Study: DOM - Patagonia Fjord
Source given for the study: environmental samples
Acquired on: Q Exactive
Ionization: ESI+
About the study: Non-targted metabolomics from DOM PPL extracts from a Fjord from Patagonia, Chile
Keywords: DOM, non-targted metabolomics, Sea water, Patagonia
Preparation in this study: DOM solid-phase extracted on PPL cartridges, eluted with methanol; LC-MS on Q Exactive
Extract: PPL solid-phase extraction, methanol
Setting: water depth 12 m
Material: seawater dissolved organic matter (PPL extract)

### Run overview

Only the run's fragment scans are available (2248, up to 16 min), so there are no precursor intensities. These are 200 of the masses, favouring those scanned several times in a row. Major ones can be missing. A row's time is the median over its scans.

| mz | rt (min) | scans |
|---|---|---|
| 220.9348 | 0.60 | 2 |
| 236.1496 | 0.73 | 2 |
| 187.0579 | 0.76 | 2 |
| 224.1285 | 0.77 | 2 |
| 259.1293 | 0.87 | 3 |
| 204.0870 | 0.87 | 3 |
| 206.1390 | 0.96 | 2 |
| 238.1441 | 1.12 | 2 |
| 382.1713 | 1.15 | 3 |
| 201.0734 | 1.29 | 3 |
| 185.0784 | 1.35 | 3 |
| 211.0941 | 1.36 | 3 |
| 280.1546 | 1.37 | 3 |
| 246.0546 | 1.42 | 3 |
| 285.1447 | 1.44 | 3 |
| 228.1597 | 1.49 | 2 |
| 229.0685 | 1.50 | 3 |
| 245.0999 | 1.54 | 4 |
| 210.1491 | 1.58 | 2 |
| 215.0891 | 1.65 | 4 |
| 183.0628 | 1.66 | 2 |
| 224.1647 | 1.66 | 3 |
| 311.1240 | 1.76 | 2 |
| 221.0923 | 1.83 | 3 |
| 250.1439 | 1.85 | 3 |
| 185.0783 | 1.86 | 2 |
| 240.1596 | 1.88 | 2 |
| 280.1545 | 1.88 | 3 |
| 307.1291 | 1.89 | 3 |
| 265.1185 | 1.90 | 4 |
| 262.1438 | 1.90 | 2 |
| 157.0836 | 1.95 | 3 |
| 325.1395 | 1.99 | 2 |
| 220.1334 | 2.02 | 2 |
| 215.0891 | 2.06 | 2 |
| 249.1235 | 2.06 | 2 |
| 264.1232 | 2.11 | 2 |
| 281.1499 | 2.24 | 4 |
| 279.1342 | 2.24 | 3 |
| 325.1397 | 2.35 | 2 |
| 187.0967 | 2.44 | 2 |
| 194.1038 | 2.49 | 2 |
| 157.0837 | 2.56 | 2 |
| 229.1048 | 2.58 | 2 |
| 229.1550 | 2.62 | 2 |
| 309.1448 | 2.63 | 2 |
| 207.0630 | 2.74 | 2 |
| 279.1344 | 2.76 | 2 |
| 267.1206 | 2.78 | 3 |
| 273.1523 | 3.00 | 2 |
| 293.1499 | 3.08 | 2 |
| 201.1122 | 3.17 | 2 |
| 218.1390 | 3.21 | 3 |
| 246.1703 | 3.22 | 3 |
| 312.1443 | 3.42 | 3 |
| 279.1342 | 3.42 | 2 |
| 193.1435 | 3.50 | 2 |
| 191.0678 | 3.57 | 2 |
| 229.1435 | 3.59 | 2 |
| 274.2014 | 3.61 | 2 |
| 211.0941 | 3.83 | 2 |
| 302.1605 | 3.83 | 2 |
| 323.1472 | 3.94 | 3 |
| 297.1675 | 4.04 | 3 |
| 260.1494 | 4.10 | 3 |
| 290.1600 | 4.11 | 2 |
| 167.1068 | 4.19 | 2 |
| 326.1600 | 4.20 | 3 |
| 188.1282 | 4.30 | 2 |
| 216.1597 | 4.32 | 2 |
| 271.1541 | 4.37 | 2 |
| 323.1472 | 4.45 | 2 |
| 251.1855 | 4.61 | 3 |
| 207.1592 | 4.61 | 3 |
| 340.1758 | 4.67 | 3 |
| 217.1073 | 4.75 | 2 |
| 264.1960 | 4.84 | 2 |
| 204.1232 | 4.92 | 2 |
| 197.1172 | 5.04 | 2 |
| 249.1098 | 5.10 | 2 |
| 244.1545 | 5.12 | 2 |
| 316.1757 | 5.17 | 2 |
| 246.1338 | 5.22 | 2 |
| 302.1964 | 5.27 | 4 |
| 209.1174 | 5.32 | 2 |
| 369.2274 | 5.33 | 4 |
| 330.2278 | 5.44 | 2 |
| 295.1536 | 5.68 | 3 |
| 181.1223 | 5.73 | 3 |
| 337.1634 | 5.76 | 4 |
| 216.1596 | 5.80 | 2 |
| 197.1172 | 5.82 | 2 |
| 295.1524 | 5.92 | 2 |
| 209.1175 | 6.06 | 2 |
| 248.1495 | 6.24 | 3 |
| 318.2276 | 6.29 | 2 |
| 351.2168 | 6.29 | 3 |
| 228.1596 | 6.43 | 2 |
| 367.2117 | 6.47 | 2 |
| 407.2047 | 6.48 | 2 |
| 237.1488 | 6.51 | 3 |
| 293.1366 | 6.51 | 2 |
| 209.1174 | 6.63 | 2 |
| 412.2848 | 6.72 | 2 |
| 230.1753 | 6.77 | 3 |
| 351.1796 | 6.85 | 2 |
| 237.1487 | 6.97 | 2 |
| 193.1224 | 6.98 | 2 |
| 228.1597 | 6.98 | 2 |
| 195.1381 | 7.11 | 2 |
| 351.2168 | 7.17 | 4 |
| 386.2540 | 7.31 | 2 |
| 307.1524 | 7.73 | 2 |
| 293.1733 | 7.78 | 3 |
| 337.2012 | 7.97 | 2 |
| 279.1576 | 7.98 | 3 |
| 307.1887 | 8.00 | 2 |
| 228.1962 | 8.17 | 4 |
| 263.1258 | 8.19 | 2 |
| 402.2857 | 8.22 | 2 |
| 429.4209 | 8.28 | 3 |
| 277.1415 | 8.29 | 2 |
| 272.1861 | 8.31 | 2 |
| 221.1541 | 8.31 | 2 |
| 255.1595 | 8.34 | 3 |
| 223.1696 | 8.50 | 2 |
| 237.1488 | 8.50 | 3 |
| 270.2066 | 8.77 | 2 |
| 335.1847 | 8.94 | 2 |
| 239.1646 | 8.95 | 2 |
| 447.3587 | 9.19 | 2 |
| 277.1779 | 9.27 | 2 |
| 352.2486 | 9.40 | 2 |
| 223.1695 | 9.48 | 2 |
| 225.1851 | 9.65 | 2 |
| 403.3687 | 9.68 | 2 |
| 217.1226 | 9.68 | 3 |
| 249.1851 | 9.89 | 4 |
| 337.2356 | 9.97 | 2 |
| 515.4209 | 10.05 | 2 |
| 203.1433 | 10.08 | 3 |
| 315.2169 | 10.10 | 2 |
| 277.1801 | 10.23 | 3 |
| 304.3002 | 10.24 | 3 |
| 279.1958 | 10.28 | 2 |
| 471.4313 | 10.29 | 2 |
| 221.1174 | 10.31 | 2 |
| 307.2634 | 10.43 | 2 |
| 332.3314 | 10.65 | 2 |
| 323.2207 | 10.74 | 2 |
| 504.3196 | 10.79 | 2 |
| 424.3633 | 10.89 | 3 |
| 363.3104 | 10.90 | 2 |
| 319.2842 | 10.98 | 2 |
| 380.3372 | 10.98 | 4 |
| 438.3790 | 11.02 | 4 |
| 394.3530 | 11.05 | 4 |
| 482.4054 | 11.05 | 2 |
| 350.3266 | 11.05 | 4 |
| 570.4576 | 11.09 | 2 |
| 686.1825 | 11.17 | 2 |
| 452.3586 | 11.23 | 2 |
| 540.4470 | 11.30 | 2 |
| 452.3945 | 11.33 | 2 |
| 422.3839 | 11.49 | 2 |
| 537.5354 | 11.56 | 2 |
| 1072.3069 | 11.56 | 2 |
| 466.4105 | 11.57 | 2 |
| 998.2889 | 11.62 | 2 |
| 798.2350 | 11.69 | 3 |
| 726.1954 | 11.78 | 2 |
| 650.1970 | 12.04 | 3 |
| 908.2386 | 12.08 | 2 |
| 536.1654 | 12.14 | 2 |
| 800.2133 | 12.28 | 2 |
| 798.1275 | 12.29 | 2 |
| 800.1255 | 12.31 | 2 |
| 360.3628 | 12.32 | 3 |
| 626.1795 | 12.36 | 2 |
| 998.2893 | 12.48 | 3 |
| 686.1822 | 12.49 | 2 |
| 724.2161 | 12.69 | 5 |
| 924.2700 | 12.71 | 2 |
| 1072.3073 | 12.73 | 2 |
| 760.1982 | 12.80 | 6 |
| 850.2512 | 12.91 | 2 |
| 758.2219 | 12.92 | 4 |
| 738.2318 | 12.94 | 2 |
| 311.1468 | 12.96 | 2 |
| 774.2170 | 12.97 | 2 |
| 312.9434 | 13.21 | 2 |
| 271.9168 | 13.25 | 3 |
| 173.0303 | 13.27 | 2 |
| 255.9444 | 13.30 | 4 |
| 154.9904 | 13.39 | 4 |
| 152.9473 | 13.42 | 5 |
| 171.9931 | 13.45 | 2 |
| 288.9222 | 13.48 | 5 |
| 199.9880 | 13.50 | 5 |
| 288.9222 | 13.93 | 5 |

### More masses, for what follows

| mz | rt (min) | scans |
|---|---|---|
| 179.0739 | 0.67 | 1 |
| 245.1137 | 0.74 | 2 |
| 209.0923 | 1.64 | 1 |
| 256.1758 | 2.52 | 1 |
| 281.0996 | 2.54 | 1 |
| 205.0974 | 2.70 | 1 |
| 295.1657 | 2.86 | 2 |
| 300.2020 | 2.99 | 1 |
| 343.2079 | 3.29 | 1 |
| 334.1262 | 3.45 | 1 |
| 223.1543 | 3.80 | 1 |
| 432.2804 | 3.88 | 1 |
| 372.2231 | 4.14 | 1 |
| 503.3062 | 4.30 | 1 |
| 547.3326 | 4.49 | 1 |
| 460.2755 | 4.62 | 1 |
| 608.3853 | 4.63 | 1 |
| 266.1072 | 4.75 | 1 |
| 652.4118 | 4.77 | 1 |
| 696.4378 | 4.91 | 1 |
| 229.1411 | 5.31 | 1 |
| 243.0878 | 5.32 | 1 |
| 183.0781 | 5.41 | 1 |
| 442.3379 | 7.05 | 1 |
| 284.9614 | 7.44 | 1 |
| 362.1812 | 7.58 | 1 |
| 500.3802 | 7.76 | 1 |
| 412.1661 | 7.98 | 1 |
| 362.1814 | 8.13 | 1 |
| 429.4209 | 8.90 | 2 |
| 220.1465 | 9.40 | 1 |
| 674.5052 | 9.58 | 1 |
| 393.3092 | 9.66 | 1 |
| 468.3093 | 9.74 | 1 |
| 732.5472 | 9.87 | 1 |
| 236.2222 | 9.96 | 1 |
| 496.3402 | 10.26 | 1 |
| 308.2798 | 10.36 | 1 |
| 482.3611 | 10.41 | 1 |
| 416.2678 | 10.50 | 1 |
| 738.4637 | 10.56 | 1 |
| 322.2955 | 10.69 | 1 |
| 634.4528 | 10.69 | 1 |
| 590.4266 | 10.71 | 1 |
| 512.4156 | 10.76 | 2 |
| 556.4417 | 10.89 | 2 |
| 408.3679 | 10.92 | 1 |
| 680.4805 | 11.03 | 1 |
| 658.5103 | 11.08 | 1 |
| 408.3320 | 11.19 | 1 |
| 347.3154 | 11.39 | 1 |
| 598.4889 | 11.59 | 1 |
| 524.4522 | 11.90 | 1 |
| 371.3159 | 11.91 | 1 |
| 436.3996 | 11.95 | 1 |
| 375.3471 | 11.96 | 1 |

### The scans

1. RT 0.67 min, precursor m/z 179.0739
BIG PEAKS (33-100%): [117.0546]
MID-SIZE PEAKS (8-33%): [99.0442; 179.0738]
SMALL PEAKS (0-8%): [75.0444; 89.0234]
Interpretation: [M]+ of C7H15O3S: (4-carboxy-3-hydroxybutyl)-dimethylsulfanium, C[S+](C)CCC(O)CC(=O)O, or an isomer much like it. Confidence 0.95.
Peak formulas, by exact mass: 75.0444 C3H7O2+ (C4H8OS lost); 89.0234 C3H5O3+ (C4H10S lost); 99.0442 C5H7O2+; 117.0546 C5H9O3+ (C2H6S lost); 179.0738 precursor

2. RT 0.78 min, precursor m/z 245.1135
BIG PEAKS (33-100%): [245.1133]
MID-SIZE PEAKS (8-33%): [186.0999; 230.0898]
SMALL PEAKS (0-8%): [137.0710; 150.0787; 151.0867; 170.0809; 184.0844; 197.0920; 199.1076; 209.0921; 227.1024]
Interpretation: Likely Palythine, COC1=C(NCC(=O)O)CC(O)(CO)CC1=N (C10H16N2O5, [M+H]+). Confidence 0.79. Class: Carboxylic acids and derivatives.
Structure candidates for C10H16N2O5 [M+H]+, most likely first: Palythine, COC1=C(NCC(=O)O)CC(O)(CO)CC1=N: 79%; none of these: 21%
Peak formulas, by exact mass: 137.0710 C7H9N2O+ (C3H8O4 lost); 151.0867 C8H11N2O+ (C2H6O4 lost); 170.0809 C8H12NO3+ (C2H5NO2 lost); 197.0920 C9H13N2O3+ (CH4O2 lost); 199.1076 C9H15N2O3+ (CH2O2 lost); 209.0921 C10H13N2O3+ (2 H2O lost); 227.1024 C10H15N2O4+ (H2O lost); 230.0898 C9H14N2O5+•; 245.1133 precursor

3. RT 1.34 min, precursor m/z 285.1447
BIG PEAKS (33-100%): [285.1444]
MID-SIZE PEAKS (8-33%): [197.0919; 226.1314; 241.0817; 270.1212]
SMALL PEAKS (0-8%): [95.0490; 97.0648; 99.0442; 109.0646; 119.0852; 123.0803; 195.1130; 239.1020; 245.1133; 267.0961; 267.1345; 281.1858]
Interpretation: Tentative: Palythene (C13H20N2O5, [M+H]+), CC=CNC1=C(OC)C(=NCC(=O)O)CC(O)(CO)C1, or a close isomer. Alternative with the same formula: CCC=NC1=C(OC)C(=NCC(=O)O)CC(O)(CO)C1. Class: Organic acids and derivatives / Carboxylic acids and derivatives.
Peak formulas, by exact mass: 195.1130 C10H15N2O2+ (C3H6O3 lost); 197.0919 C9H13N2O3+ (C4H8O2 lost); 226.1314 C11H18N2O3+•; 239.1020 C11H15N2O4+ (C2H6O lost); 241.0817 C10H13N2O5+ (C3H8 lost); 267.1345 C13H19N2O4+ (H2O lost); 270.1212 C12H18N2O5+•; 285.1444 precursor

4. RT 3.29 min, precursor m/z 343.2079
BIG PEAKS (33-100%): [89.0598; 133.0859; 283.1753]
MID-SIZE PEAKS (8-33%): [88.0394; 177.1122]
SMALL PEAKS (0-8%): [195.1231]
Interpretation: Tentatively NC(=O)OCCOCCOCCOCCOCCOCCO (C13H27NO8, [M+NH4]+). Confidence 0.61. Class: Carboxylic acids and derivatives.
Structure candidates for C13H27NO8 [M+NH4]+, most likely first: NC(=O)OCCOCCOCCOCCOCCOCCO: 61%; none of these: 39%
Peak formulas, by exact mass: 88.0394 C3H6NO2+; 89.0598 C4H9O2+; 133.0859 C6H13O3+; 177.1122 C8H17O4+ (C5H14N2O4 lost); 195.1231 C8H19O5+ (C5H12N2O3 lost); 283.1753 C12H27O7+ (CH4N2O lost)

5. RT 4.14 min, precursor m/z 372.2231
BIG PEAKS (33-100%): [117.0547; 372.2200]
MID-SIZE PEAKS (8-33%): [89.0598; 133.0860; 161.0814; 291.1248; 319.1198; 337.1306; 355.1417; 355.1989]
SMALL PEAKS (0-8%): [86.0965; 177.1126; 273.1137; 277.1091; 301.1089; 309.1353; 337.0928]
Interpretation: [M+NH4]+ of C15H30O9; a weak lead is COC(=O)COCCOCCOCCOCCOCCOCCO or something close to it. Confidence 0.51. Class: Carboxylic acids and derivatives.
Structure candidates for C15H30O9 [M+NH4]+, most likely first: COC(=O)COCCOCCOCCOCCOCCOCCO: 17%; O=C(O)CCOCCOCCOCCOCCOCCOCCO: 4%; none of these: 79%
Peak formulas, by exact mass: 89.0598 C4H9O2+; 117.0547 C5H9O3+; 133.0860 C6H13O3+; 161.0814 C7H13O4+; 177.1126 C8H17O4+ (C7H17NO5 lost); 372.2200 precursor

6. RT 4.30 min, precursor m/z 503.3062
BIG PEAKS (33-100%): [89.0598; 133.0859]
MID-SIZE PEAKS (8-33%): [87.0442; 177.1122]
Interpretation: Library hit: undecaethylene glycol; C22H46O12; [M+H]+; OCCOCCOCCOCCOCCOCCOCCOCCOCCOCCOCCO.
Peak formulas, by exact mass: 87.0442 C4H7O2+; 89.0598 C4H9O2+; 133.0859 C6H13O3+; 177.1122 C8H17O4+

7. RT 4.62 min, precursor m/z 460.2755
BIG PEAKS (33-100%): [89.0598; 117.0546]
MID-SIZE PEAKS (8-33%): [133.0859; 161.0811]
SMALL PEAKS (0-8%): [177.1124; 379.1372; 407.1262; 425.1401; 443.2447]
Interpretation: Likely COC(=O)COCCOCCOCCOCCOCCOCCOCCOCCO (C19H38O11, [M+NH4]+). Confidence 0.71. Class: Carboxylic acids and derivatives.
Structure candidates for C19H38O11 [M+NH4]+, most likely first: COC(=O)COCCOCCOCCOCCOCCOCCOCCOCCO: 71%; O=C(O)CCOCCOCCOCCOCCOCCOCCOCCOCCO: 5%; none of these: 24%
Peak formulas, by exact mass: 89.0598 C4H9O2+; 117.0546 C5H9O3+; 133.0859 C6H13O3+; 161.0811 C7H13O4+; 177.1124 C8H17O4+

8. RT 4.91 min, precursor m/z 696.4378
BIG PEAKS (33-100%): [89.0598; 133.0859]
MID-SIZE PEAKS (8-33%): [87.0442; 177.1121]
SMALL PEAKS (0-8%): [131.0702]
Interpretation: Likely HO-PEG15-OH, OCCOCCOCCOCCOCCOCCOCCOCCOCCOCCOCCOCCOCCOCCOCCO (C30H62O16, [M+NH4]+). Confidence 0.89. Class: Organooxygen compounds.
Structure candidates for C30H62O16 [M+NH4]+, most likely first: HO-PEG15-OH, OCCOCCOCCOCCOCCOCCOCCOCCOCCOCCOCCOCCOCCOCCOCCO: 89%; none of these: 11%
Peak formulas, by exact mass: 87.0442 C4H7O2+; 89.0598 C4H9O2+; 131.0702 C6H11O3+; 133.0859 C6H13O3+; 177.1121 C8H17O4+

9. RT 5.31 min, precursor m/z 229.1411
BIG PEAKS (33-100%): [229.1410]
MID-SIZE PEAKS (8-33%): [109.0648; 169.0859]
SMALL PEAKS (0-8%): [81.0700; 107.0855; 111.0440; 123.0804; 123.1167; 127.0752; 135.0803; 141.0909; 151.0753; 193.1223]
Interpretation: [M+Na]+ of C10H22O4; a weak lead is Triethylene glycol monobutyl ether, CCCCOCCOCCOCCO or something close to it. Confidence 0.67. Class: Organooxygen compounds. This ion alone may not settle the call.
Peak formulas, by exact mass: 81.0700 C6H9+; 107.0855 C8H11+; 109.0648 C7H9O+; 123.1167 C9H15+; 127.0752 C7H11O2+; 141.0909 C8H13O2+; 229.1410 precursor

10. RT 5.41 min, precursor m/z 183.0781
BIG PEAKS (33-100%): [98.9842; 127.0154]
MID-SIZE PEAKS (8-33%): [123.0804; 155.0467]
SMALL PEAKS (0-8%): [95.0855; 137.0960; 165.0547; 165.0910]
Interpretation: [M+H]+ of C6H15O4P; a weak lead is Triethyl phosphate, CCOP(=O)(OCC)OCC or something close to it. This scan alone may not settle the call. Confidence 0.69.
Structure candidates for C6H15O4P [M+H]+, most likely first: Triethyl phosphate, CCOP(=O)(OCC)OCC: 45%; none of these: 55%
Peak formulas, by exact mass: 98.9842 H4O4P+ (C6H12 lost); 127.0154 C2H8O4P+ (C4H8 lost); 155.0467 C4H12O4P+ (C2H4 lost)

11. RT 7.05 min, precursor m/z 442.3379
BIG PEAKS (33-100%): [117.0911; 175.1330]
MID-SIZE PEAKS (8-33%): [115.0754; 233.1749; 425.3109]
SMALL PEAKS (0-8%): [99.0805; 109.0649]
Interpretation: Likely PPG (7), CC(O)COC(C)COC(C)COC(C)COC(C)COC(C)COC(C)CO (C21H44O8, [M+NH4]+). Confidence 0.73. Class: Organooxygen compounds.
Structure candidates for C21H44O8 [M+NH4]+, most likely first: PPG (7), CC(O)COC(C)COC(C)COC(C)COC(C)COC(C)COC(C)CO: 73%; CC(O)COCC(C)OCC(C)OCC(C)OCC(C)OCC(C)OCC(C)O: 4%; none of these: 23%
Peak formulas, by exact mass: 99.0805 C6H11O+; 109.0649 C7H9O+; 115.0754 C6H11O2+; 117.0911 C6H13O2+; 175.1330 C9H19O3+; 233.1749 C12H25O4+; 425.3109 C21H45O8+ (NH3 lost)

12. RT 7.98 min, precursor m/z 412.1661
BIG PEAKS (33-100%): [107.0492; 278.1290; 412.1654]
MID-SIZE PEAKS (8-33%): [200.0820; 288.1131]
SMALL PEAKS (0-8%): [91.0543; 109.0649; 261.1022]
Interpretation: Tentative: Coelenteramide (C25H21N3O3, [M+H]+), OC(Cc1ccc(O)cc1)=Nc1ncc(-c2ccc(O)cc2)nc1Cc1ccccc1, or a close isomer. (Benzenoids > Benzene and substituted derivatives).
Peak formulas, by exact mass: 91.0543 C7H7+; 107.0492 C7H7O+; 200.0820 C11H10N3O+; 261.1022 C17H13N2O+ (C8H9NO2 lost); 278.1290 C17H16N3O+ (C8H6O2 lost); 288.1131 C18H14N3O+ (C7H8O2 lost); 412.1654 precursor

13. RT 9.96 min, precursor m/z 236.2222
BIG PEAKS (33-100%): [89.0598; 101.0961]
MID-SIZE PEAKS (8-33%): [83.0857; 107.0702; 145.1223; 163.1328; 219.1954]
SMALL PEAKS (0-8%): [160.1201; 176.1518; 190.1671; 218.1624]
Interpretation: Likely 1-[2-(2-butoxyethoxy)ethoxy]butane, CCCCOCCOCCOCCCC (C12H26O3, [M+NH4]+). Confidence 0.79.
Structure candidates for C12H26O3 [M+NH4]+, most likely first: 1-[2-(2-butoxyethoxy)ethoxy]butane, CCCCOCCOCCOCCCC: 79%; none of these: 21%
Peak formulas, by exact mass: 83.0857 C6H11+; 101.0961 C6H13O+; 107.0702 C4H11O3+ (C8H19N lost); 163.1328 C8H19O3+ (C4H11N lost); 219.1954 C12H27O3+ (NH3 lost)

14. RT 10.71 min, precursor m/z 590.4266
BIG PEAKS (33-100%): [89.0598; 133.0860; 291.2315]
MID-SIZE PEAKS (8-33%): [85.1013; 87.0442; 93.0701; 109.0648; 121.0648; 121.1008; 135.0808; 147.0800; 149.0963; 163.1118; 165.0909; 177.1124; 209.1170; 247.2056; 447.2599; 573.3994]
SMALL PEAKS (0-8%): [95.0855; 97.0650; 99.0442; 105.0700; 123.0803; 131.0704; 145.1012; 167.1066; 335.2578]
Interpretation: [M+NH4]+ of C31H56O9; a weak lead is CCCCCCCCCc1ccc(OCCOCCOCCOCCOCCOCCOCCOCCO)cc1 or something close to it. Confidence 0.52. Class: Phenol ethers.
Structure candidates for C31H56O9 [M+NH4]+, most likely first: CCCCCCCCCc1ccc(OCCOCCOCCOCCOCCOCCOCCOCCO)cc1: 30%; CCCCCCC(C)(C)c1ccc(OCCOCCOCCOCCOCCOCCOCCOCCO)cc1: 20%; none of these: 50%
Peak formulas, by exact mass: 85.1013 C6H13+; 87.0442 C4H7O2+; 93.0701 C7H9+; 95.0855 C7H11+; 97.0650 C6H9O+; 99.0442 C5H7O2+; 105.0700 C8H9+; 109.0648 C7H9O+; 121.0648 C8H9O+; 131.0704 C6H11O3+; 135.0808 C9H11O+; 145.1012 C11H13+; 147.0800 C10H11O+; 149.0963 C10H13O+; 163.1118 C11H15O+; 165.0909 C10H13O2+; 167.1066 C10H15O2+; 209.1170 C12H17O3+; 247.2056 C17H27O+; 291.2315 C19H31O2+; 447.2599 C22H39O9+ (C9H21N lost); 573.3994 C31H57O9+ (NH3 lost)

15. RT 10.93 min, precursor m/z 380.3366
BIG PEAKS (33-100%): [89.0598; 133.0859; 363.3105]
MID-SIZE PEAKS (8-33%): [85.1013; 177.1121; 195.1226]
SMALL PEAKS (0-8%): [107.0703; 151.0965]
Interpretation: [M+NH4]+ of C20H42O5; probably 3,6,9,12-Tetraoxatetracosan-1-ol, CCCCCCCCCCCCOCCOCCOCCOCCO or a near isomer. Confidence 0.83. Class: Organooxygen compounds.
Peak formulas, by exact mass: 85.1013 C6H13+; 107.0703 C4H11O3+; 151.0965 C6H15O4+; 195.1226 C8H19O5+ (C12H27N lost); 363.3105 C20H43O5+ (NH3 lost)

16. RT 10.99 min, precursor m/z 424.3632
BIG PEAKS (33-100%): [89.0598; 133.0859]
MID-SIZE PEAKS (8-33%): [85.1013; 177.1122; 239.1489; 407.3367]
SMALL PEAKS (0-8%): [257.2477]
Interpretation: [M+NH4]+ of C22H46O6; probably Laureth-5, CCCCCCCCCCCCOCCOCCOCCOCCOCCO or a near isomer. Confidence 0.82. Class: Organooxygen compounds.
Peak formulas, by exact mass: 85.1013 C6H13+; 239.1489 C10H23O6+ (C12H27N lost); 407.3367 C22H47O6+ (NH3 lost)

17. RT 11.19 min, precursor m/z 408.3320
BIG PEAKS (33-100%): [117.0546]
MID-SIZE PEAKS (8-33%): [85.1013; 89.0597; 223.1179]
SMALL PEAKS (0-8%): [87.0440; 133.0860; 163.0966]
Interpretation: [M+NH4]+ of C21H42O6; probably methyl 2-[2-[2-(2-dodecoxyethoxy)ethoxy]ethoxy]acetate, CCCCCCCCCCCCOCCOCCOCCOCC(=O)OC or a near isomer. Confidence 0.72. Class: Carboxylic acids and derivatives.
Peak formulas, by exact mass: 85.1013 C6H13+; 87.0440 C4H7O2+; 117.0546 C5H9O3+; 163.0966 C7H15O4+; 223.1179 C9H19O6+ (C12H27N lost)

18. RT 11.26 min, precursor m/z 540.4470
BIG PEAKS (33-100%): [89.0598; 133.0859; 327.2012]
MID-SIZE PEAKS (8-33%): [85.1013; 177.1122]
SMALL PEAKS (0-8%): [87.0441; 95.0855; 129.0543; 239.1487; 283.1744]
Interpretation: [M+NH4]+ of C28H58O8; a weak lead is CCCCCCCCCCCCCCOCCOCCOCCOCCOCCOCCOCCO or something close to it. Confidence 0.58. Class: Organooxygen compounds.
Peak formulas, by exact mass: 85.1013 C6H13+; 87.0441 C4H7O2+; 95.0855 C7H11+; 129.0543 C6H9O3+; 239.1487 C10H23O6+; 283.1744 C12H27O7+; 327.2012 C14H31O8+

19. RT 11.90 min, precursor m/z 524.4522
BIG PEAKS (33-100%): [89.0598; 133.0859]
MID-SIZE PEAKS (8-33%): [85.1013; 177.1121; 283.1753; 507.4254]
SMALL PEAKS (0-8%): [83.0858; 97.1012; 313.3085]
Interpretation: [M+NH4]+ of C28H58O7; a weak lead is CCCCCCCCCCCCCCCCOCCOCCOCCOCCOCCOCCO or something close to it. Confidence 0.57. Class: Organooxygen compounds.
Peak formulas, by exact mass: 83.0858 C6H11+; 85.1013 C6H13+; 97.1012 C7H13+; 283.1753 C12H27O7+; 507.4254 C28H59O7+ (NH3 lost)

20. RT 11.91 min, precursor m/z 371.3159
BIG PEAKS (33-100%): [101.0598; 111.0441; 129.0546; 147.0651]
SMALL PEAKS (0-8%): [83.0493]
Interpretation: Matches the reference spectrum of Di(2-ethylhexyl) adipate. Formula C22H42O4, ion [M+H]+, structure CCCCC(CC)COC(=O)CCCCC(=O)OCC(CC)CCCC. Belongs to Lipids and lipid-like molecules / Fatty Acyls.
Peak formulas, by exact mass: 83.0493 C5H7O+; 101.0598 C5H9O2+; 111.0441 C6H7O2+; 129.0546 C6H9O3+; 147.0651 C6H11O4+

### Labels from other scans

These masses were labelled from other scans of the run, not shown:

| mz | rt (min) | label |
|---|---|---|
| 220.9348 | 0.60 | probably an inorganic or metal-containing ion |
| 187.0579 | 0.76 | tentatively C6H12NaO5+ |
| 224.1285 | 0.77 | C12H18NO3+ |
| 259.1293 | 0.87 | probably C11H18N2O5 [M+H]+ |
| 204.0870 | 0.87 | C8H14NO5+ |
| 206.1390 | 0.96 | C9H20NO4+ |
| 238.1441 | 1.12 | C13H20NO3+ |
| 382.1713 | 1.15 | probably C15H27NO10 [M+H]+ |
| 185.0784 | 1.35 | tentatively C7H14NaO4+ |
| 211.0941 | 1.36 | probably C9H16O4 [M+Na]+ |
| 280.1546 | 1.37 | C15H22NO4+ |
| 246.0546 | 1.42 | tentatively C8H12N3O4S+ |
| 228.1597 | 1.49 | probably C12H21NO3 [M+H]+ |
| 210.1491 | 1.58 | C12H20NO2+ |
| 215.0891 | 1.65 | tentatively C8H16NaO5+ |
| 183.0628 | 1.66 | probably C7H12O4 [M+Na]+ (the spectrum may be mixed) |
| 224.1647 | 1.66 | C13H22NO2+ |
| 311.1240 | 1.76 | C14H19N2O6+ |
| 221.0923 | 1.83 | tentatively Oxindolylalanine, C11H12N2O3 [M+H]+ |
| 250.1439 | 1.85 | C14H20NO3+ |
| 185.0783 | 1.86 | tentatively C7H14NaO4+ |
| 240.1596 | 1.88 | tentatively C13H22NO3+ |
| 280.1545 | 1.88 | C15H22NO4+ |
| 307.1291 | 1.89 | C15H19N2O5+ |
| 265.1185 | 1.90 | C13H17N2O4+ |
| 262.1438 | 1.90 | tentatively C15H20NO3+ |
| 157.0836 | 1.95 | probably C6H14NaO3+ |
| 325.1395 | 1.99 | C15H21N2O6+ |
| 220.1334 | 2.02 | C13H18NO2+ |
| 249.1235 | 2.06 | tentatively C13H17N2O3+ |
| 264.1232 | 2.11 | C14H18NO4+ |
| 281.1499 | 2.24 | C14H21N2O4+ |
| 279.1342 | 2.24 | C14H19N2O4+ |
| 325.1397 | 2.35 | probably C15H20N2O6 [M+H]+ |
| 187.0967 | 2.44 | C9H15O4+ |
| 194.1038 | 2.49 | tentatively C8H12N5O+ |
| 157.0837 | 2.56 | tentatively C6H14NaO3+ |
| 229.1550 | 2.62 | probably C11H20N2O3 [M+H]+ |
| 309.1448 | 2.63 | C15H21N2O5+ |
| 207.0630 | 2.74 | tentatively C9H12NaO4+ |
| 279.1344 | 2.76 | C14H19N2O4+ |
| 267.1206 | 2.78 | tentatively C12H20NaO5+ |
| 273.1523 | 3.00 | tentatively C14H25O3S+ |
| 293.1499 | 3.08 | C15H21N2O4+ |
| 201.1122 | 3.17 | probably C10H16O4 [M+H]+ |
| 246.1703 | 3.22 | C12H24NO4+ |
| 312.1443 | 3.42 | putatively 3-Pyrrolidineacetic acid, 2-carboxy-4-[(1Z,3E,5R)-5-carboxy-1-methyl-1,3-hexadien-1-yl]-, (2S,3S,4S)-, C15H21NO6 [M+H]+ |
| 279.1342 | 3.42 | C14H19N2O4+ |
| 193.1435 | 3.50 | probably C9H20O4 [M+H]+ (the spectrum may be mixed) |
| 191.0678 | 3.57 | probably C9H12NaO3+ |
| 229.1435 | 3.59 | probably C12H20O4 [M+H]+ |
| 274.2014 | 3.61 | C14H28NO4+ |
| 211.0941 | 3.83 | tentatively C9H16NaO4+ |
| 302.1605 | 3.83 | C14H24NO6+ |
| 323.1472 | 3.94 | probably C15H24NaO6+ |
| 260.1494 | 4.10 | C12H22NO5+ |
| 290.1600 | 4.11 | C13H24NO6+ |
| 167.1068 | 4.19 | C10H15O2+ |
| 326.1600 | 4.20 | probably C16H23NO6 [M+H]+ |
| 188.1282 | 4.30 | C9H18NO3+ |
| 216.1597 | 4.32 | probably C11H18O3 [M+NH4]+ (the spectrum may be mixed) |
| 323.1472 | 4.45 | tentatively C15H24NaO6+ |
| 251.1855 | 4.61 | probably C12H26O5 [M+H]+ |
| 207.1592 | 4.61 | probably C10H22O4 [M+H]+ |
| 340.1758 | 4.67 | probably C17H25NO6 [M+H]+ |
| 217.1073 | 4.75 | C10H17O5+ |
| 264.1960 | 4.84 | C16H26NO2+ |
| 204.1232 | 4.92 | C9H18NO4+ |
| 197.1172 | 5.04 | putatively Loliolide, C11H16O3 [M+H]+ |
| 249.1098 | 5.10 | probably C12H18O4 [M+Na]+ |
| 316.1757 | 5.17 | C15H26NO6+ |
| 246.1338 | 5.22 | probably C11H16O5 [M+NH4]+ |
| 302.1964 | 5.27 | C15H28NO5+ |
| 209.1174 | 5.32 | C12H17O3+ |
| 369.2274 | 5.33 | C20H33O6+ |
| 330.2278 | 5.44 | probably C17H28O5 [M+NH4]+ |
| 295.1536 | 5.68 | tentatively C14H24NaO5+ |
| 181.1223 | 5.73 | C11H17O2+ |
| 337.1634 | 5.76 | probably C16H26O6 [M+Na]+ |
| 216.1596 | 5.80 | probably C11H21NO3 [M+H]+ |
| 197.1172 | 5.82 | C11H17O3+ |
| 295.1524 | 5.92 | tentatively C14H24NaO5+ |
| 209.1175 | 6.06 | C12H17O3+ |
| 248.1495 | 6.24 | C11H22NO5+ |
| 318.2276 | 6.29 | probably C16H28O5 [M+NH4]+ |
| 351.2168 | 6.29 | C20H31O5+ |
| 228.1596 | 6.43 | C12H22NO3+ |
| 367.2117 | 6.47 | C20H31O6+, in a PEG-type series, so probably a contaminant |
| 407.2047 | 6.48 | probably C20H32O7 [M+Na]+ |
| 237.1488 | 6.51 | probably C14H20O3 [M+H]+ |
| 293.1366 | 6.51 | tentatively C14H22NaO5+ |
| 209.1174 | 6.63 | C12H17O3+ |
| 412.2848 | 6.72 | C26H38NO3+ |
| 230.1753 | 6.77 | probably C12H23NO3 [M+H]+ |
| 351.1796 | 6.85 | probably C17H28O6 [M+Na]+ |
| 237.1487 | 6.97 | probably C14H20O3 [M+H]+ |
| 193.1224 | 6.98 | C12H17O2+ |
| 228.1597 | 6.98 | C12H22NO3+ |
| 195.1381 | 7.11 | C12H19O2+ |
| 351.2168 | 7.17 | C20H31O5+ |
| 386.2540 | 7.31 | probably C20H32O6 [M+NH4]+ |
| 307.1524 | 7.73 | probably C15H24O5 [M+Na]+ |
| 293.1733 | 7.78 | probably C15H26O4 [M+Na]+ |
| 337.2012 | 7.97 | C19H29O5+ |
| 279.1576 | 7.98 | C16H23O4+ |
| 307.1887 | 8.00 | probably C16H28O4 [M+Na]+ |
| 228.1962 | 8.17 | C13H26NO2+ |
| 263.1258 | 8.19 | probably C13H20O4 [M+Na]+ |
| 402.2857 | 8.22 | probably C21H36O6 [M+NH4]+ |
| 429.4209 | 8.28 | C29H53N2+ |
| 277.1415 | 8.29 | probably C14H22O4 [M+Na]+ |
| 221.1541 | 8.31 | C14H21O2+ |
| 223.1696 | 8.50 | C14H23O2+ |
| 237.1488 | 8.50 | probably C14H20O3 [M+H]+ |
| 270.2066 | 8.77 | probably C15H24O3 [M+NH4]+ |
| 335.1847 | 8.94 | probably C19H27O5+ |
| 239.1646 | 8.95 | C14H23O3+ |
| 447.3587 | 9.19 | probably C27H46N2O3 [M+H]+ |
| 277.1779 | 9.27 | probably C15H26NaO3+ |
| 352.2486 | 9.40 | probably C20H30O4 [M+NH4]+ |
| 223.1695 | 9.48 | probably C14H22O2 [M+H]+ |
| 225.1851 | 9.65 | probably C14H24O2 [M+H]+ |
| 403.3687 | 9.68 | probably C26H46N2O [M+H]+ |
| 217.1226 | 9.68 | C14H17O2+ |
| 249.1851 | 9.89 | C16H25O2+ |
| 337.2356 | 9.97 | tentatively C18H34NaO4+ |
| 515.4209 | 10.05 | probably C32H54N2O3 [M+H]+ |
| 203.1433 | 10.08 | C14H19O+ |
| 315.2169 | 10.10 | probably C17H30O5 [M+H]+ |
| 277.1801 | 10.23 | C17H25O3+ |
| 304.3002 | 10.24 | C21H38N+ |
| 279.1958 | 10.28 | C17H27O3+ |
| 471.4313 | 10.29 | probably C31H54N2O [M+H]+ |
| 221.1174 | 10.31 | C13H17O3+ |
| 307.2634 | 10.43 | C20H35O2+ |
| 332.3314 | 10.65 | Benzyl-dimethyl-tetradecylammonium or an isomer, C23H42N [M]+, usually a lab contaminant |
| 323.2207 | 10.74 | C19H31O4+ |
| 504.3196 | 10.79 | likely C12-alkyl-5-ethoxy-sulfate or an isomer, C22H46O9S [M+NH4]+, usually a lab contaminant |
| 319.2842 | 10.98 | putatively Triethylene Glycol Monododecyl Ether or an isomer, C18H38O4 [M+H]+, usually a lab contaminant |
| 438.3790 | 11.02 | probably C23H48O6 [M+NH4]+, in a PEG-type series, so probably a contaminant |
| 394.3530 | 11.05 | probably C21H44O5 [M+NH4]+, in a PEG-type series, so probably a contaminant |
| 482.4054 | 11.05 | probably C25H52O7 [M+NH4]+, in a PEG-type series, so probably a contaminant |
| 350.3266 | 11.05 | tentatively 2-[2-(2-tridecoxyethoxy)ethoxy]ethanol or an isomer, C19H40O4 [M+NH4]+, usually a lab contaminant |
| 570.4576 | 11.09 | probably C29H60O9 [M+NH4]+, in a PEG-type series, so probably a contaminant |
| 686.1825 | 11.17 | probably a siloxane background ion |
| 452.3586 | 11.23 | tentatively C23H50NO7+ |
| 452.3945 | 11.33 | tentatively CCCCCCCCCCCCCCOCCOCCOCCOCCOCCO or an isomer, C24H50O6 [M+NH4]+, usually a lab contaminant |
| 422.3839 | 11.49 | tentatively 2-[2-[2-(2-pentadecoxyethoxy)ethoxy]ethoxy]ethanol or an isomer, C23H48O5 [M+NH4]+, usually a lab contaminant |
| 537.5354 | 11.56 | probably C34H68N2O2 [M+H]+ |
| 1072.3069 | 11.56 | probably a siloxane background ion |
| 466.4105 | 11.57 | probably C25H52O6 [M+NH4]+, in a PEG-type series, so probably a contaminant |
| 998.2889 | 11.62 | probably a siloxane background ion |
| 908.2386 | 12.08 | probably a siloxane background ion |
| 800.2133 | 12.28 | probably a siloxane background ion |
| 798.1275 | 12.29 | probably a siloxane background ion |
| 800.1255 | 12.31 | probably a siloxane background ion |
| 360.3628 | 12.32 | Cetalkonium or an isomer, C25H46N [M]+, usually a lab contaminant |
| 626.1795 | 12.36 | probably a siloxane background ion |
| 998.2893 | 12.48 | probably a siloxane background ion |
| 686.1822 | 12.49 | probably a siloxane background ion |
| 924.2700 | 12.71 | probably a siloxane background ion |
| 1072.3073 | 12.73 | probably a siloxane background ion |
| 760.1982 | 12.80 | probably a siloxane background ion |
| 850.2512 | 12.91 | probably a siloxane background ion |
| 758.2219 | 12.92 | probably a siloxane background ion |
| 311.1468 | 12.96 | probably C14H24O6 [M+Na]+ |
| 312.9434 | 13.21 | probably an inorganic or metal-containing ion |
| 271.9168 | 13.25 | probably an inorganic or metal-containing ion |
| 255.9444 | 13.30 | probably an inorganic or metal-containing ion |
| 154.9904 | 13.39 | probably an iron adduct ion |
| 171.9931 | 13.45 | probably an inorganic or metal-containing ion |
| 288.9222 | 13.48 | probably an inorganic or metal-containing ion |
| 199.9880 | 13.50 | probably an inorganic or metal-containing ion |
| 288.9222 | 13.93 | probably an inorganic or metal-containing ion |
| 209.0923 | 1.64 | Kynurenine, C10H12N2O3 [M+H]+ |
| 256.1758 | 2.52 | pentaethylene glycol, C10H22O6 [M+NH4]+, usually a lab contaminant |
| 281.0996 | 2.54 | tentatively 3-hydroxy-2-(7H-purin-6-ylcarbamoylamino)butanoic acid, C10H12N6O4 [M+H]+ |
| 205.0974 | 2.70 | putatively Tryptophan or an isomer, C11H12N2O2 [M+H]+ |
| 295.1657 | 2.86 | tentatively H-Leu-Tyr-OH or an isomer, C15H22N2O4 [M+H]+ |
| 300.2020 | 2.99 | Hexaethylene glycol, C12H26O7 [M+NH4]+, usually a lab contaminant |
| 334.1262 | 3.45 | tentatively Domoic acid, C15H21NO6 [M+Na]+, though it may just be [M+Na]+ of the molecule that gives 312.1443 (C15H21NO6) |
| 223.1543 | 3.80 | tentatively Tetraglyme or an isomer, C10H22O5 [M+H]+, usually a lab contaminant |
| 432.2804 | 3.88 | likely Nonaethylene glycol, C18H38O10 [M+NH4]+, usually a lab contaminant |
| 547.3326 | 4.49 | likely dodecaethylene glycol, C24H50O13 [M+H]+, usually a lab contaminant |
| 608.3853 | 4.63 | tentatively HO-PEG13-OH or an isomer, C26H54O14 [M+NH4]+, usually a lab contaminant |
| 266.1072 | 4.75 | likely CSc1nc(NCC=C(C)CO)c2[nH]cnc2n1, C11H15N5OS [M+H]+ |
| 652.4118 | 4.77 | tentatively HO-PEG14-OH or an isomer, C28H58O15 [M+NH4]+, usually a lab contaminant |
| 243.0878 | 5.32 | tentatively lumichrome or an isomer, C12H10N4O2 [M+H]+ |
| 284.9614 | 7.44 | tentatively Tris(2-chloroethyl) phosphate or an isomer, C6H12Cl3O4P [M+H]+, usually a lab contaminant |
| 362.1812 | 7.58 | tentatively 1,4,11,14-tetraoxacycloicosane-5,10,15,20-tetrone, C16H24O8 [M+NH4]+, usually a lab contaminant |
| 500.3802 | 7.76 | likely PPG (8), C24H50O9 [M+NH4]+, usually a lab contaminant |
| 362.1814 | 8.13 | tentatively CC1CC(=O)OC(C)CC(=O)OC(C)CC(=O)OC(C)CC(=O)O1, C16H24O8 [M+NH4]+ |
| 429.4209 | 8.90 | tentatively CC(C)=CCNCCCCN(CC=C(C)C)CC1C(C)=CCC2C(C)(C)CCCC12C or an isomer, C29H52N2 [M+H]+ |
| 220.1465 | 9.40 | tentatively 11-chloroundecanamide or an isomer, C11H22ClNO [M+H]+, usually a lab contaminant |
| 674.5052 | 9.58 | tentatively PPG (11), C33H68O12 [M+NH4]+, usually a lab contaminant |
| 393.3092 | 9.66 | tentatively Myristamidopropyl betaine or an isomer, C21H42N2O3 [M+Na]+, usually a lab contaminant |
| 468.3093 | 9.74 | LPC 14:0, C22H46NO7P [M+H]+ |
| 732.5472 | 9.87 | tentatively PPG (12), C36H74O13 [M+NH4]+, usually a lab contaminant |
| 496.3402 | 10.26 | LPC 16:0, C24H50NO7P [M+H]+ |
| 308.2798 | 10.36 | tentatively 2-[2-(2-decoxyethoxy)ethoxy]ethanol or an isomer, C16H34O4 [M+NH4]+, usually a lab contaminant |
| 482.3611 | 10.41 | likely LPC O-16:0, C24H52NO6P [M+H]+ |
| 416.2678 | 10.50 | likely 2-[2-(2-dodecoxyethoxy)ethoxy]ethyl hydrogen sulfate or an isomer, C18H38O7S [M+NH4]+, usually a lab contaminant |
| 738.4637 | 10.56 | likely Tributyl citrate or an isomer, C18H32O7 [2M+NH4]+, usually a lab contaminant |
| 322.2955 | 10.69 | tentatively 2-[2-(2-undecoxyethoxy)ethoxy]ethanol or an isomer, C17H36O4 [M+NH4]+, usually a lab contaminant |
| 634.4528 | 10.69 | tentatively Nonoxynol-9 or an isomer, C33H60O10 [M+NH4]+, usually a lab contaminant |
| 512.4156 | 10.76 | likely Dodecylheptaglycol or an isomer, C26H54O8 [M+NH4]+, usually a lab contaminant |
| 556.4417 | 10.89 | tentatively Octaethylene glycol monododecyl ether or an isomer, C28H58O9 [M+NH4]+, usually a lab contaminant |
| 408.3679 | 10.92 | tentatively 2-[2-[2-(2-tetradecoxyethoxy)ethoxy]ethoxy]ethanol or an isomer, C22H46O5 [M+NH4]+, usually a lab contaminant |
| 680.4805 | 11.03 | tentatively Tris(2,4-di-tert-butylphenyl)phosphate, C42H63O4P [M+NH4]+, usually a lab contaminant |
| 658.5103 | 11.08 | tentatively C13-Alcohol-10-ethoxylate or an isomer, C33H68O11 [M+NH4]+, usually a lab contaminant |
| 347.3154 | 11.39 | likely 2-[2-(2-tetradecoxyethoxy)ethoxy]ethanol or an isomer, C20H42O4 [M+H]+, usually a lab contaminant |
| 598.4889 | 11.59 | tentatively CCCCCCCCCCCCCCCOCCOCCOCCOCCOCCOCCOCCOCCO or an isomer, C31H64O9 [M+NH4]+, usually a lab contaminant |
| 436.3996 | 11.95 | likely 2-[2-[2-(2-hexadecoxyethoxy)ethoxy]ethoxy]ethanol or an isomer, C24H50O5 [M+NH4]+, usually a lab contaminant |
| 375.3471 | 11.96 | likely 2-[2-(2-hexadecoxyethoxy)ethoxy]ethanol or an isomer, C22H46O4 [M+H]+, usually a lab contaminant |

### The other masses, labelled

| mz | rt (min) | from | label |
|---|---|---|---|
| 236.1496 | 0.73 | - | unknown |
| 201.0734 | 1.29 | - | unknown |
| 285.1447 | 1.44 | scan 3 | tentatively Palythene or an isomer, C13H20N2O5 [M+H]+ |
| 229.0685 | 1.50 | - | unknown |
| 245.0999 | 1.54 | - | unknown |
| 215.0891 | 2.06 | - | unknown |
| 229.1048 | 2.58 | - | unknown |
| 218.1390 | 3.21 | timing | probably [M+NH4]+ of the molecule that gives 201.1122 (C10H16O4) |
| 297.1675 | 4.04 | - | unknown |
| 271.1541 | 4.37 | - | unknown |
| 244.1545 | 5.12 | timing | probably [M+NH4]+ of the molecule that gives 249.1098 (C12H18O4) |
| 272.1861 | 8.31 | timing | probably [M+NH4]+ of the molecule that gives 277.1415 (C14H22O4) |
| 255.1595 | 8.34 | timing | probably [M+H]+ of the molecule that gives 277.1415 (C14H22O4) |
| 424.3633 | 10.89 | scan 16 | likely Laureth-5 or an isomer, C22H46O6 [M+NH4]+, usually a lab contaminant |
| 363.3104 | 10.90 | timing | probably [M+H]+ of the molecule that gives 380.3372 (likely 3,6,9,12-Tetraoxatetracosan-1-ol or an isomer), usually a lab contaminant |
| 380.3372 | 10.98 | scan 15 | likely 3,6,9,12-Tetraoxatetracosan-1-ol or an isomer, C20H42O5 [M+NH4]+, usually a lab contaminant |
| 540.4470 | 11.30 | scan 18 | tentatively CCCCCCCCCCCCCCOCCOCCOCCOCCOCCOCCOCCO or an isomer, C28H58O8 [M+NH4]+, usually a lab contaminant |
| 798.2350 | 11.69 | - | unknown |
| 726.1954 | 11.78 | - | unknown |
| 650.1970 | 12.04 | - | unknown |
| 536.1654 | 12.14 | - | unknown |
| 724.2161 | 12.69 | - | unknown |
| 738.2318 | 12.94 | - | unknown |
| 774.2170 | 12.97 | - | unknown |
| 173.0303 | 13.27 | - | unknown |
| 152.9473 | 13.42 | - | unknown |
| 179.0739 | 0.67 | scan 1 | (4-carboxy-3-hydroxybutyl)-dimethylsulfanium or an isomer, C7H15O3S [M]+ |
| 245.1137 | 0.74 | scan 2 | likely Palythine, C10H16N2O5 [M+H]+ |
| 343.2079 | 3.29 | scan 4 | tentatively NC(=O)OCCOCCOCCOCCOCCOCCO, C13H27NO8 [M+NH4]+, usually a lab contaminant |
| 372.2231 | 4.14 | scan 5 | tentatively COC(=O)COCCOCCOCCOCCOCCOCCO or an isomer, C15H30O9 [M+NH4]+, usually a lab contaminant |
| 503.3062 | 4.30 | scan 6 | putatively undecaethylene glycol, C22H46O12 [M+H]+, usually a lab contaminant |
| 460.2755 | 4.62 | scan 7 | likely COC(=O)COCCOCCOCCOCCOCCOCCOCCOCCO, C19H38O11 [M+NH4]+, usually a lab contaminant |
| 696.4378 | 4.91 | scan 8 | likely HO-PEG15-OH, C30H62O16 [M+NH4]+, usually a lab contaminant |
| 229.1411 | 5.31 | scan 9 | tentatively Triethylene glycol monobutyl ether or an isomer, C10H22O4 [M+Na]+, usually a lab contaminant |
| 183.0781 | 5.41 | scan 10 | tentatively Triethyl phosphate or an isomer, C6H15O4P [M+H]+, usually a lab contaminant |
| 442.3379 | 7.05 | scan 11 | likely PPG (7), C21H44O8 [M+NH4]+, usually a lab contaminant |
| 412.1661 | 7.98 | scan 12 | tentatively Coelenteramide or an isomer, C25H21N3O3 [M+H]+ |
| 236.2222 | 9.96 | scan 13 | likely 1-[2-(2-butoxyethoxy)ethoxy]butane, C12H26O3 [M+NH4]+, usually a lab contaminant |
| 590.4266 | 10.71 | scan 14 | tentatively CCCCCCCCCc1ccc(OCCOCCOCCOCCOCCOCCOCCOCCO)cc1 or an isomer, C31H56O9 [M+NH4]+, usually a lab contaminant |
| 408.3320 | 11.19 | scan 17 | likely methyl 2-[2-[2-(2-dodecoxyethoxy)ethoxy]ethoxy]acetate or an isomer, C21H42O6 [M+NH4]+, usually a lab contaminant |
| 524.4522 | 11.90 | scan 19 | tentatively CCCCCCCCCCCCCCCCOCCOCCOCCOCCOCCOCCO or an isomer, C28H58O7 [M+NH4]+, usually a lab contaminant |
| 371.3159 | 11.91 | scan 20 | putatively Di(2-ethylhexyl) adipate, C22H42O4 [M+H]+, usually a lab contaminant |

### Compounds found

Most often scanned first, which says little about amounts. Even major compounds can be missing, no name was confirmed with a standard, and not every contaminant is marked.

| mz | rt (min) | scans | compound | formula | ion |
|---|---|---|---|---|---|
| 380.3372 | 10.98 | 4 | likely 3,6,9,12-Tetraoxatetracosan-1-ol or an isomer, usually a lab contaminant | C20H42O5 | [M+NH4]+ |
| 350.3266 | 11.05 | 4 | tentatively 2-[2-(2-tridecoxyethoxy)ethoxy]ethanol or an isomer, usually a lab contaminant | C19H40O4 | [M+NH4]+ |
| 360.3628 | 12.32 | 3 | Cetalkonium or an isomer, usually a lab contaminant | C25H46N | [M]+ |
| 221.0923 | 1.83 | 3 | tentatively Oxindolylalanine | C11H12N2O3 | [M+H]+ |
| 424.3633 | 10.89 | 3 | likely Laureth-5 or an isomer, usually a lab contaminant | C22H46O6 | [M+NH4]+ |
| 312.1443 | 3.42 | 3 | putatively 3-Pyrrolidineacetic acid, 2-carboxy-4-[(1Z,3E,5R)-5-carboxy-1-methyl-1,3-hexadien-1-yl]-, (2S,3S,4S)- | C15H21NO6 | [M+H]+ |
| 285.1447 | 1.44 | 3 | tentatively Palythene or an isomer | C13H20N2O5 | [M+H]+ |
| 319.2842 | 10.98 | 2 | putatively Triethylene Glycol Monododecyl Ether or an isomer, usually a lab contaminant | C18H38O4 | [M+H]+ |
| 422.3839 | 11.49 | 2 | tentatively 2-[2-[2-(2-pentadecoxyethoxy)ethoxy]ethoxy]ethanol or an isomer, usually a lab contaminant | C23H48O5 | [M+NH4]+ |
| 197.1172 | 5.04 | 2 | putatively Loliolide | C11H16O3 | [M+H]+ |
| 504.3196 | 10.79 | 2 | likely C12-alkyl-5-ethoxy-sulfate or an isomer, usually a lab contaminant | C22H46O9S | [M+NH4]+ |
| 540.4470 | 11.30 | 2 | tentatively CCCCCCCCCCCCCCOCCOCCOCCOCCOCCOCCOCCO or an isomer, usually a lab contaminant | C28H58O8 | [M+NH4]+ |
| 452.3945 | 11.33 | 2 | tentatively CCCCCCCCCCCCCCOCCOCCOCCOCCOCCO or an isomer, usually a lab contaminant | C24H50O6 | [M+NH4]+ |
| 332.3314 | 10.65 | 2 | Benzyl-dimethyl-tetradecylammonium or an isomer, usually a lab contaminant | C23H42N | [M]+ |
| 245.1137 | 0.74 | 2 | likely Palythine | C10H16N2O5 | [M+H]+ |
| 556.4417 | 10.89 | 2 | tentatively Octaethylene glycol monododecyl ether or an isomer, usually a lab contaminant | C28H58O9 | [M+NH4]+ |
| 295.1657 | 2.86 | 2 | tentatively H-Leu-Tyr-OH or an isomer | C15H22N2O4 | [M+H]+ |
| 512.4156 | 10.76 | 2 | likely Dodecylheptaglycol or an isomer, usually a lab contaminant | C26H54O8 | [M+NH4]+ |
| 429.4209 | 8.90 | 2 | tentatively CC(C)=CCNCCCCN(CC=C(C)C)CC1C(C)=CCC2C(C)(C)CCCC12C or an isomer | C29H52N2 | [M+H]+ |
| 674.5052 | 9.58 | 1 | tentatively PPG (11), usually a lab contaminant | C33H68O12 | [M+NH4]+ |
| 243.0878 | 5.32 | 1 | tentatively lumichrome or an isomer | C12H10N4O2 | [M+H]+ |
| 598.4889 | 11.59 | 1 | tentatively CCCCCCCCCCCCCCCOCCOCCOCCOCCOCCOCCOCCOCCO or an isomer, usually a lab contaminant | C31H64O9 | [M+NH4]+ |
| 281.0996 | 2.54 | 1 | tentatively 3-hydroxy-2-(7H-purin-6-ylcarbamoylamino)butanoic acid | C10H12N6O4 | [M+H]+ |
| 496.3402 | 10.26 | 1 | LPC 16:0 | C24H50NO7P | [M+H]+ |
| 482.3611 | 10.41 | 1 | likely LPC O-16:0 | C24H52NO6P | [M+H]+ |
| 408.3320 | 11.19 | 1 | likely methyl 2-[2-[2-(2-dodecoxyethoxy)ethoxy]ethoxy]acetate or an isomer, usually a lab contaminant | C21H42O6 | [M+NH4]+ |
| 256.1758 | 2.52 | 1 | pentaethylene glycol, usually a lab contaminant | C10H22O6 | [M+NH4]+ |
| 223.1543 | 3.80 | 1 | tentatively Tetraglyme or an isomer, usually a lab contaminant | C10H22O5 | [M+H]+ |
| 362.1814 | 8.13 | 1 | tentatively CC1CC(=O)OC(C)CC(=O)OC(C)CC(=O)OC(C)CC(=O)O1 | C16H24O8 | [M+NH4]+ |
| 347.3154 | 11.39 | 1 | likely 2-[2-(2-tetradecoxyethoxy)ethoxy]ethanol or an isomer, usually a lab contaminant | C20H42O4 | [M+H]+ |
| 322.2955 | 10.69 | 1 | tentatively 2-[2-(2-undecoxyethoxy)ethoxy]ethanol or an isomer, usually a lab contaminant | C17H36O4 | [M+NH4]+ |
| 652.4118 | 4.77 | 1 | tentatively HO-PEG14-OH or an isomer, usually a lab contaminant | C28H58O15 | [M+NH4]+ |
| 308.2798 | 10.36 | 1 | tentatively 2-[2-(2-decoxyethoxy)ethoxy]ethanol or an isomer, usually a lab contaminant | C16H34O4 | [M+NH4]+ |
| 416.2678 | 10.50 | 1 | likely 2-[2-(2-dodecoxyethoxy)ethoxy]ethyl hydrogen sulfate or an isomer, usually a lab contaminant | C18H38O7S | [M+NH4]+ |
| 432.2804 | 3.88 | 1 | likely Nonaethylene glycol, usually a lab contaminant | C18H38O10 | [M+NH4]+ |
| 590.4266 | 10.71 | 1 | tentatively CCCCCCCCCc1ccc(OCCOCCOCCOCCOCCOCCOCCOCCO)cc1 or an isomer, usually a lab contaminant | C31H56O9 | [M+NH4]+ |
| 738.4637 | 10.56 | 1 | likely Tributyl citrate or an isomer, usually a lab contaminant | C18H32O7 | [2M+NH4]+ |
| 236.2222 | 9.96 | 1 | likely 1-[2-(2-butoxyethoxy)ethoxy]butane, usually a lab contaminant | C12H26O3 | [M+NH4]+ |
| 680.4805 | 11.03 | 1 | tentatively Tris(2,4-di-tert-butylphenyl)phosphate, usually a lab contaminant | C42H63O4P | [M+NH4]+ |
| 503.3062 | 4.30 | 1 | putatively undecaethylene glycol, usually a lab contaminant | C22H46O12 | [M+H]+ |
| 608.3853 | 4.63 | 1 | tentatively HO-PEG13-OH or an isomer, usually a lab contaminant | C26H54O14 | [M+NH4]+ |
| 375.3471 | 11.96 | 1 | likely 2-[2-(2-hexadecoxyethoxy)ethoxy]ethanol or an isomer, usually a lab contaminant | C22H46O4 | [M+H]+ |
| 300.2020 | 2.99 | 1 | Hexaethylene glycol, usually a lab contaminant | C12H26O7 | [M+NH4]+ |
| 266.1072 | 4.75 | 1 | likely CSc1nc(NCC=C(C)CO)c2[nH]cnc2n1 | C11H15N5OS | [M+H]+ |
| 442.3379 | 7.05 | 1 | likely PPG (7), usually a lab contaminant | C21H44O8 | [M+NH4]+ |
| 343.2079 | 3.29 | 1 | tentatively NC(=O)OCCOCCOCCOCCOCCOCCO, usually a lab contaminant | C13H27NO8 | [M+NH4]+ |
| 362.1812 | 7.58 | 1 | tentatively 1,4,11,14-tetraoxacycloicosane-5,10,15,20-tetrone, usually a lab contaminant | C16H24O8 | [M+NH4]+ |
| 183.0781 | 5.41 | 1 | tentatively Triethyl phosphate or an isomer, usually a lab contaminant | C6H15O4P | [M+H]+ |
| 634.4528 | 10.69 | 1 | tentatively Nonoxynol-9 or an isomer, usually a lab contaminant | C33H60O10 | [M+NH4]+ |
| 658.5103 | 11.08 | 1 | tentatively C13-Alcohol-10-ethoxylate or an isomer, usually a lab contaminant | C33H68O11 | [M+NH4]+ |
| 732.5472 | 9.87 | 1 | tentatively PPG (12), usually a lab contaminant | C36H74O13 | [M+NH4]+ |
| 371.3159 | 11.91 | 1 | putatively Di(2-ethylhexyl) adipate, usually a lab contaminant | C22H42O4 | [M+H]+ |
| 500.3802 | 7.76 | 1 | likely PPG (8), usually a lab contaminant | C24H50O9 | [M+NH4]+ |
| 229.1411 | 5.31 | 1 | tentatively Triethylene glycol monobutyl ether or an isomer, usually a lab contaminant | C10H22O4 | [M+Na]+ |
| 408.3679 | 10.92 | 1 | tentatively 2-[2-[2-(2-tetradecoxyethoxy)ethoxy]ethoxy]ethanol or an isomer, usually a lab contaminant | C22H46O5 | [M+NH4]+ |
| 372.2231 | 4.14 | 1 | tentatively COC(=O)COCCOCCOCCOCCOCCOCCO or an isomer, usually a lab contaminant | C15H30O9 | [M+NH4]+ |
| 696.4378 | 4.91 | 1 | likely HO-PEG15-OH, usually a lab contaminant | C30H62O16 | [M+NH4]+ |
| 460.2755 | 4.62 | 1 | likely COC(=O)COCCOCCOCCOCCOCCOCCOCCOCCO, usually a lab contaminant | C19H38O11 | [M+NH4]+ |
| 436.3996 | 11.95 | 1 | likely 2-[2-[2-(2-hexadecoxyethoxy)ethoxy]ethoxy]ethanol or an isomer, usually a lab contaminant | C24H50O5 | [M+NH4]+ |
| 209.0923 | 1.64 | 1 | Kynurenine | C10H12N2O3 | [M+H]+ |
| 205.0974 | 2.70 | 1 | putatively Tryptophan or an isomer | C11H12N2O2 | [M+H]+ |
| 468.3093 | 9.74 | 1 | LPC 14:0 | C22H46NO7P | [M+H]+ |
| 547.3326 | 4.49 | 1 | likely dodecaethylene glycol, usually a lab contaminant | C24H50O13 | [M+H]+ |
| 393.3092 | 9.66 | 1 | tentatively Myristamidopropyl betaine or an isomer, usually a lab contaminant | C21H42N2O3 | [M+Na]+ |
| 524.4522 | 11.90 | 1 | tentatively CCCCCCCCCCCCCCCCOCCOCCOCCOCCOCCOCCO or an isomer, usually a lab contaminant | C28H58O7 | [M+NH4]+ |
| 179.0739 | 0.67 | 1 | (4-carboxy-3-hydroxybutyl)-dimethylsulfanium or an isomer | C7H15O3S | [M]+ |
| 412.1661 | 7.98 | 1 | tentatively Coelenteramide or an isomer | C25H21N3O3 | [M+H]+ |
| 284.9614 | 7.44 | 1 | tentatively Tris(2-chloroethyl) phosphate or an isomer, usually a lab contaminant | C6H12Cl3O4P | [M+H]+ |
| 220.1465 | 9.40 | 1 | tentatively 11-chloroundecanamide or an isomer, usually a lab contaminant | C11H22ClNO | [M+H]+ |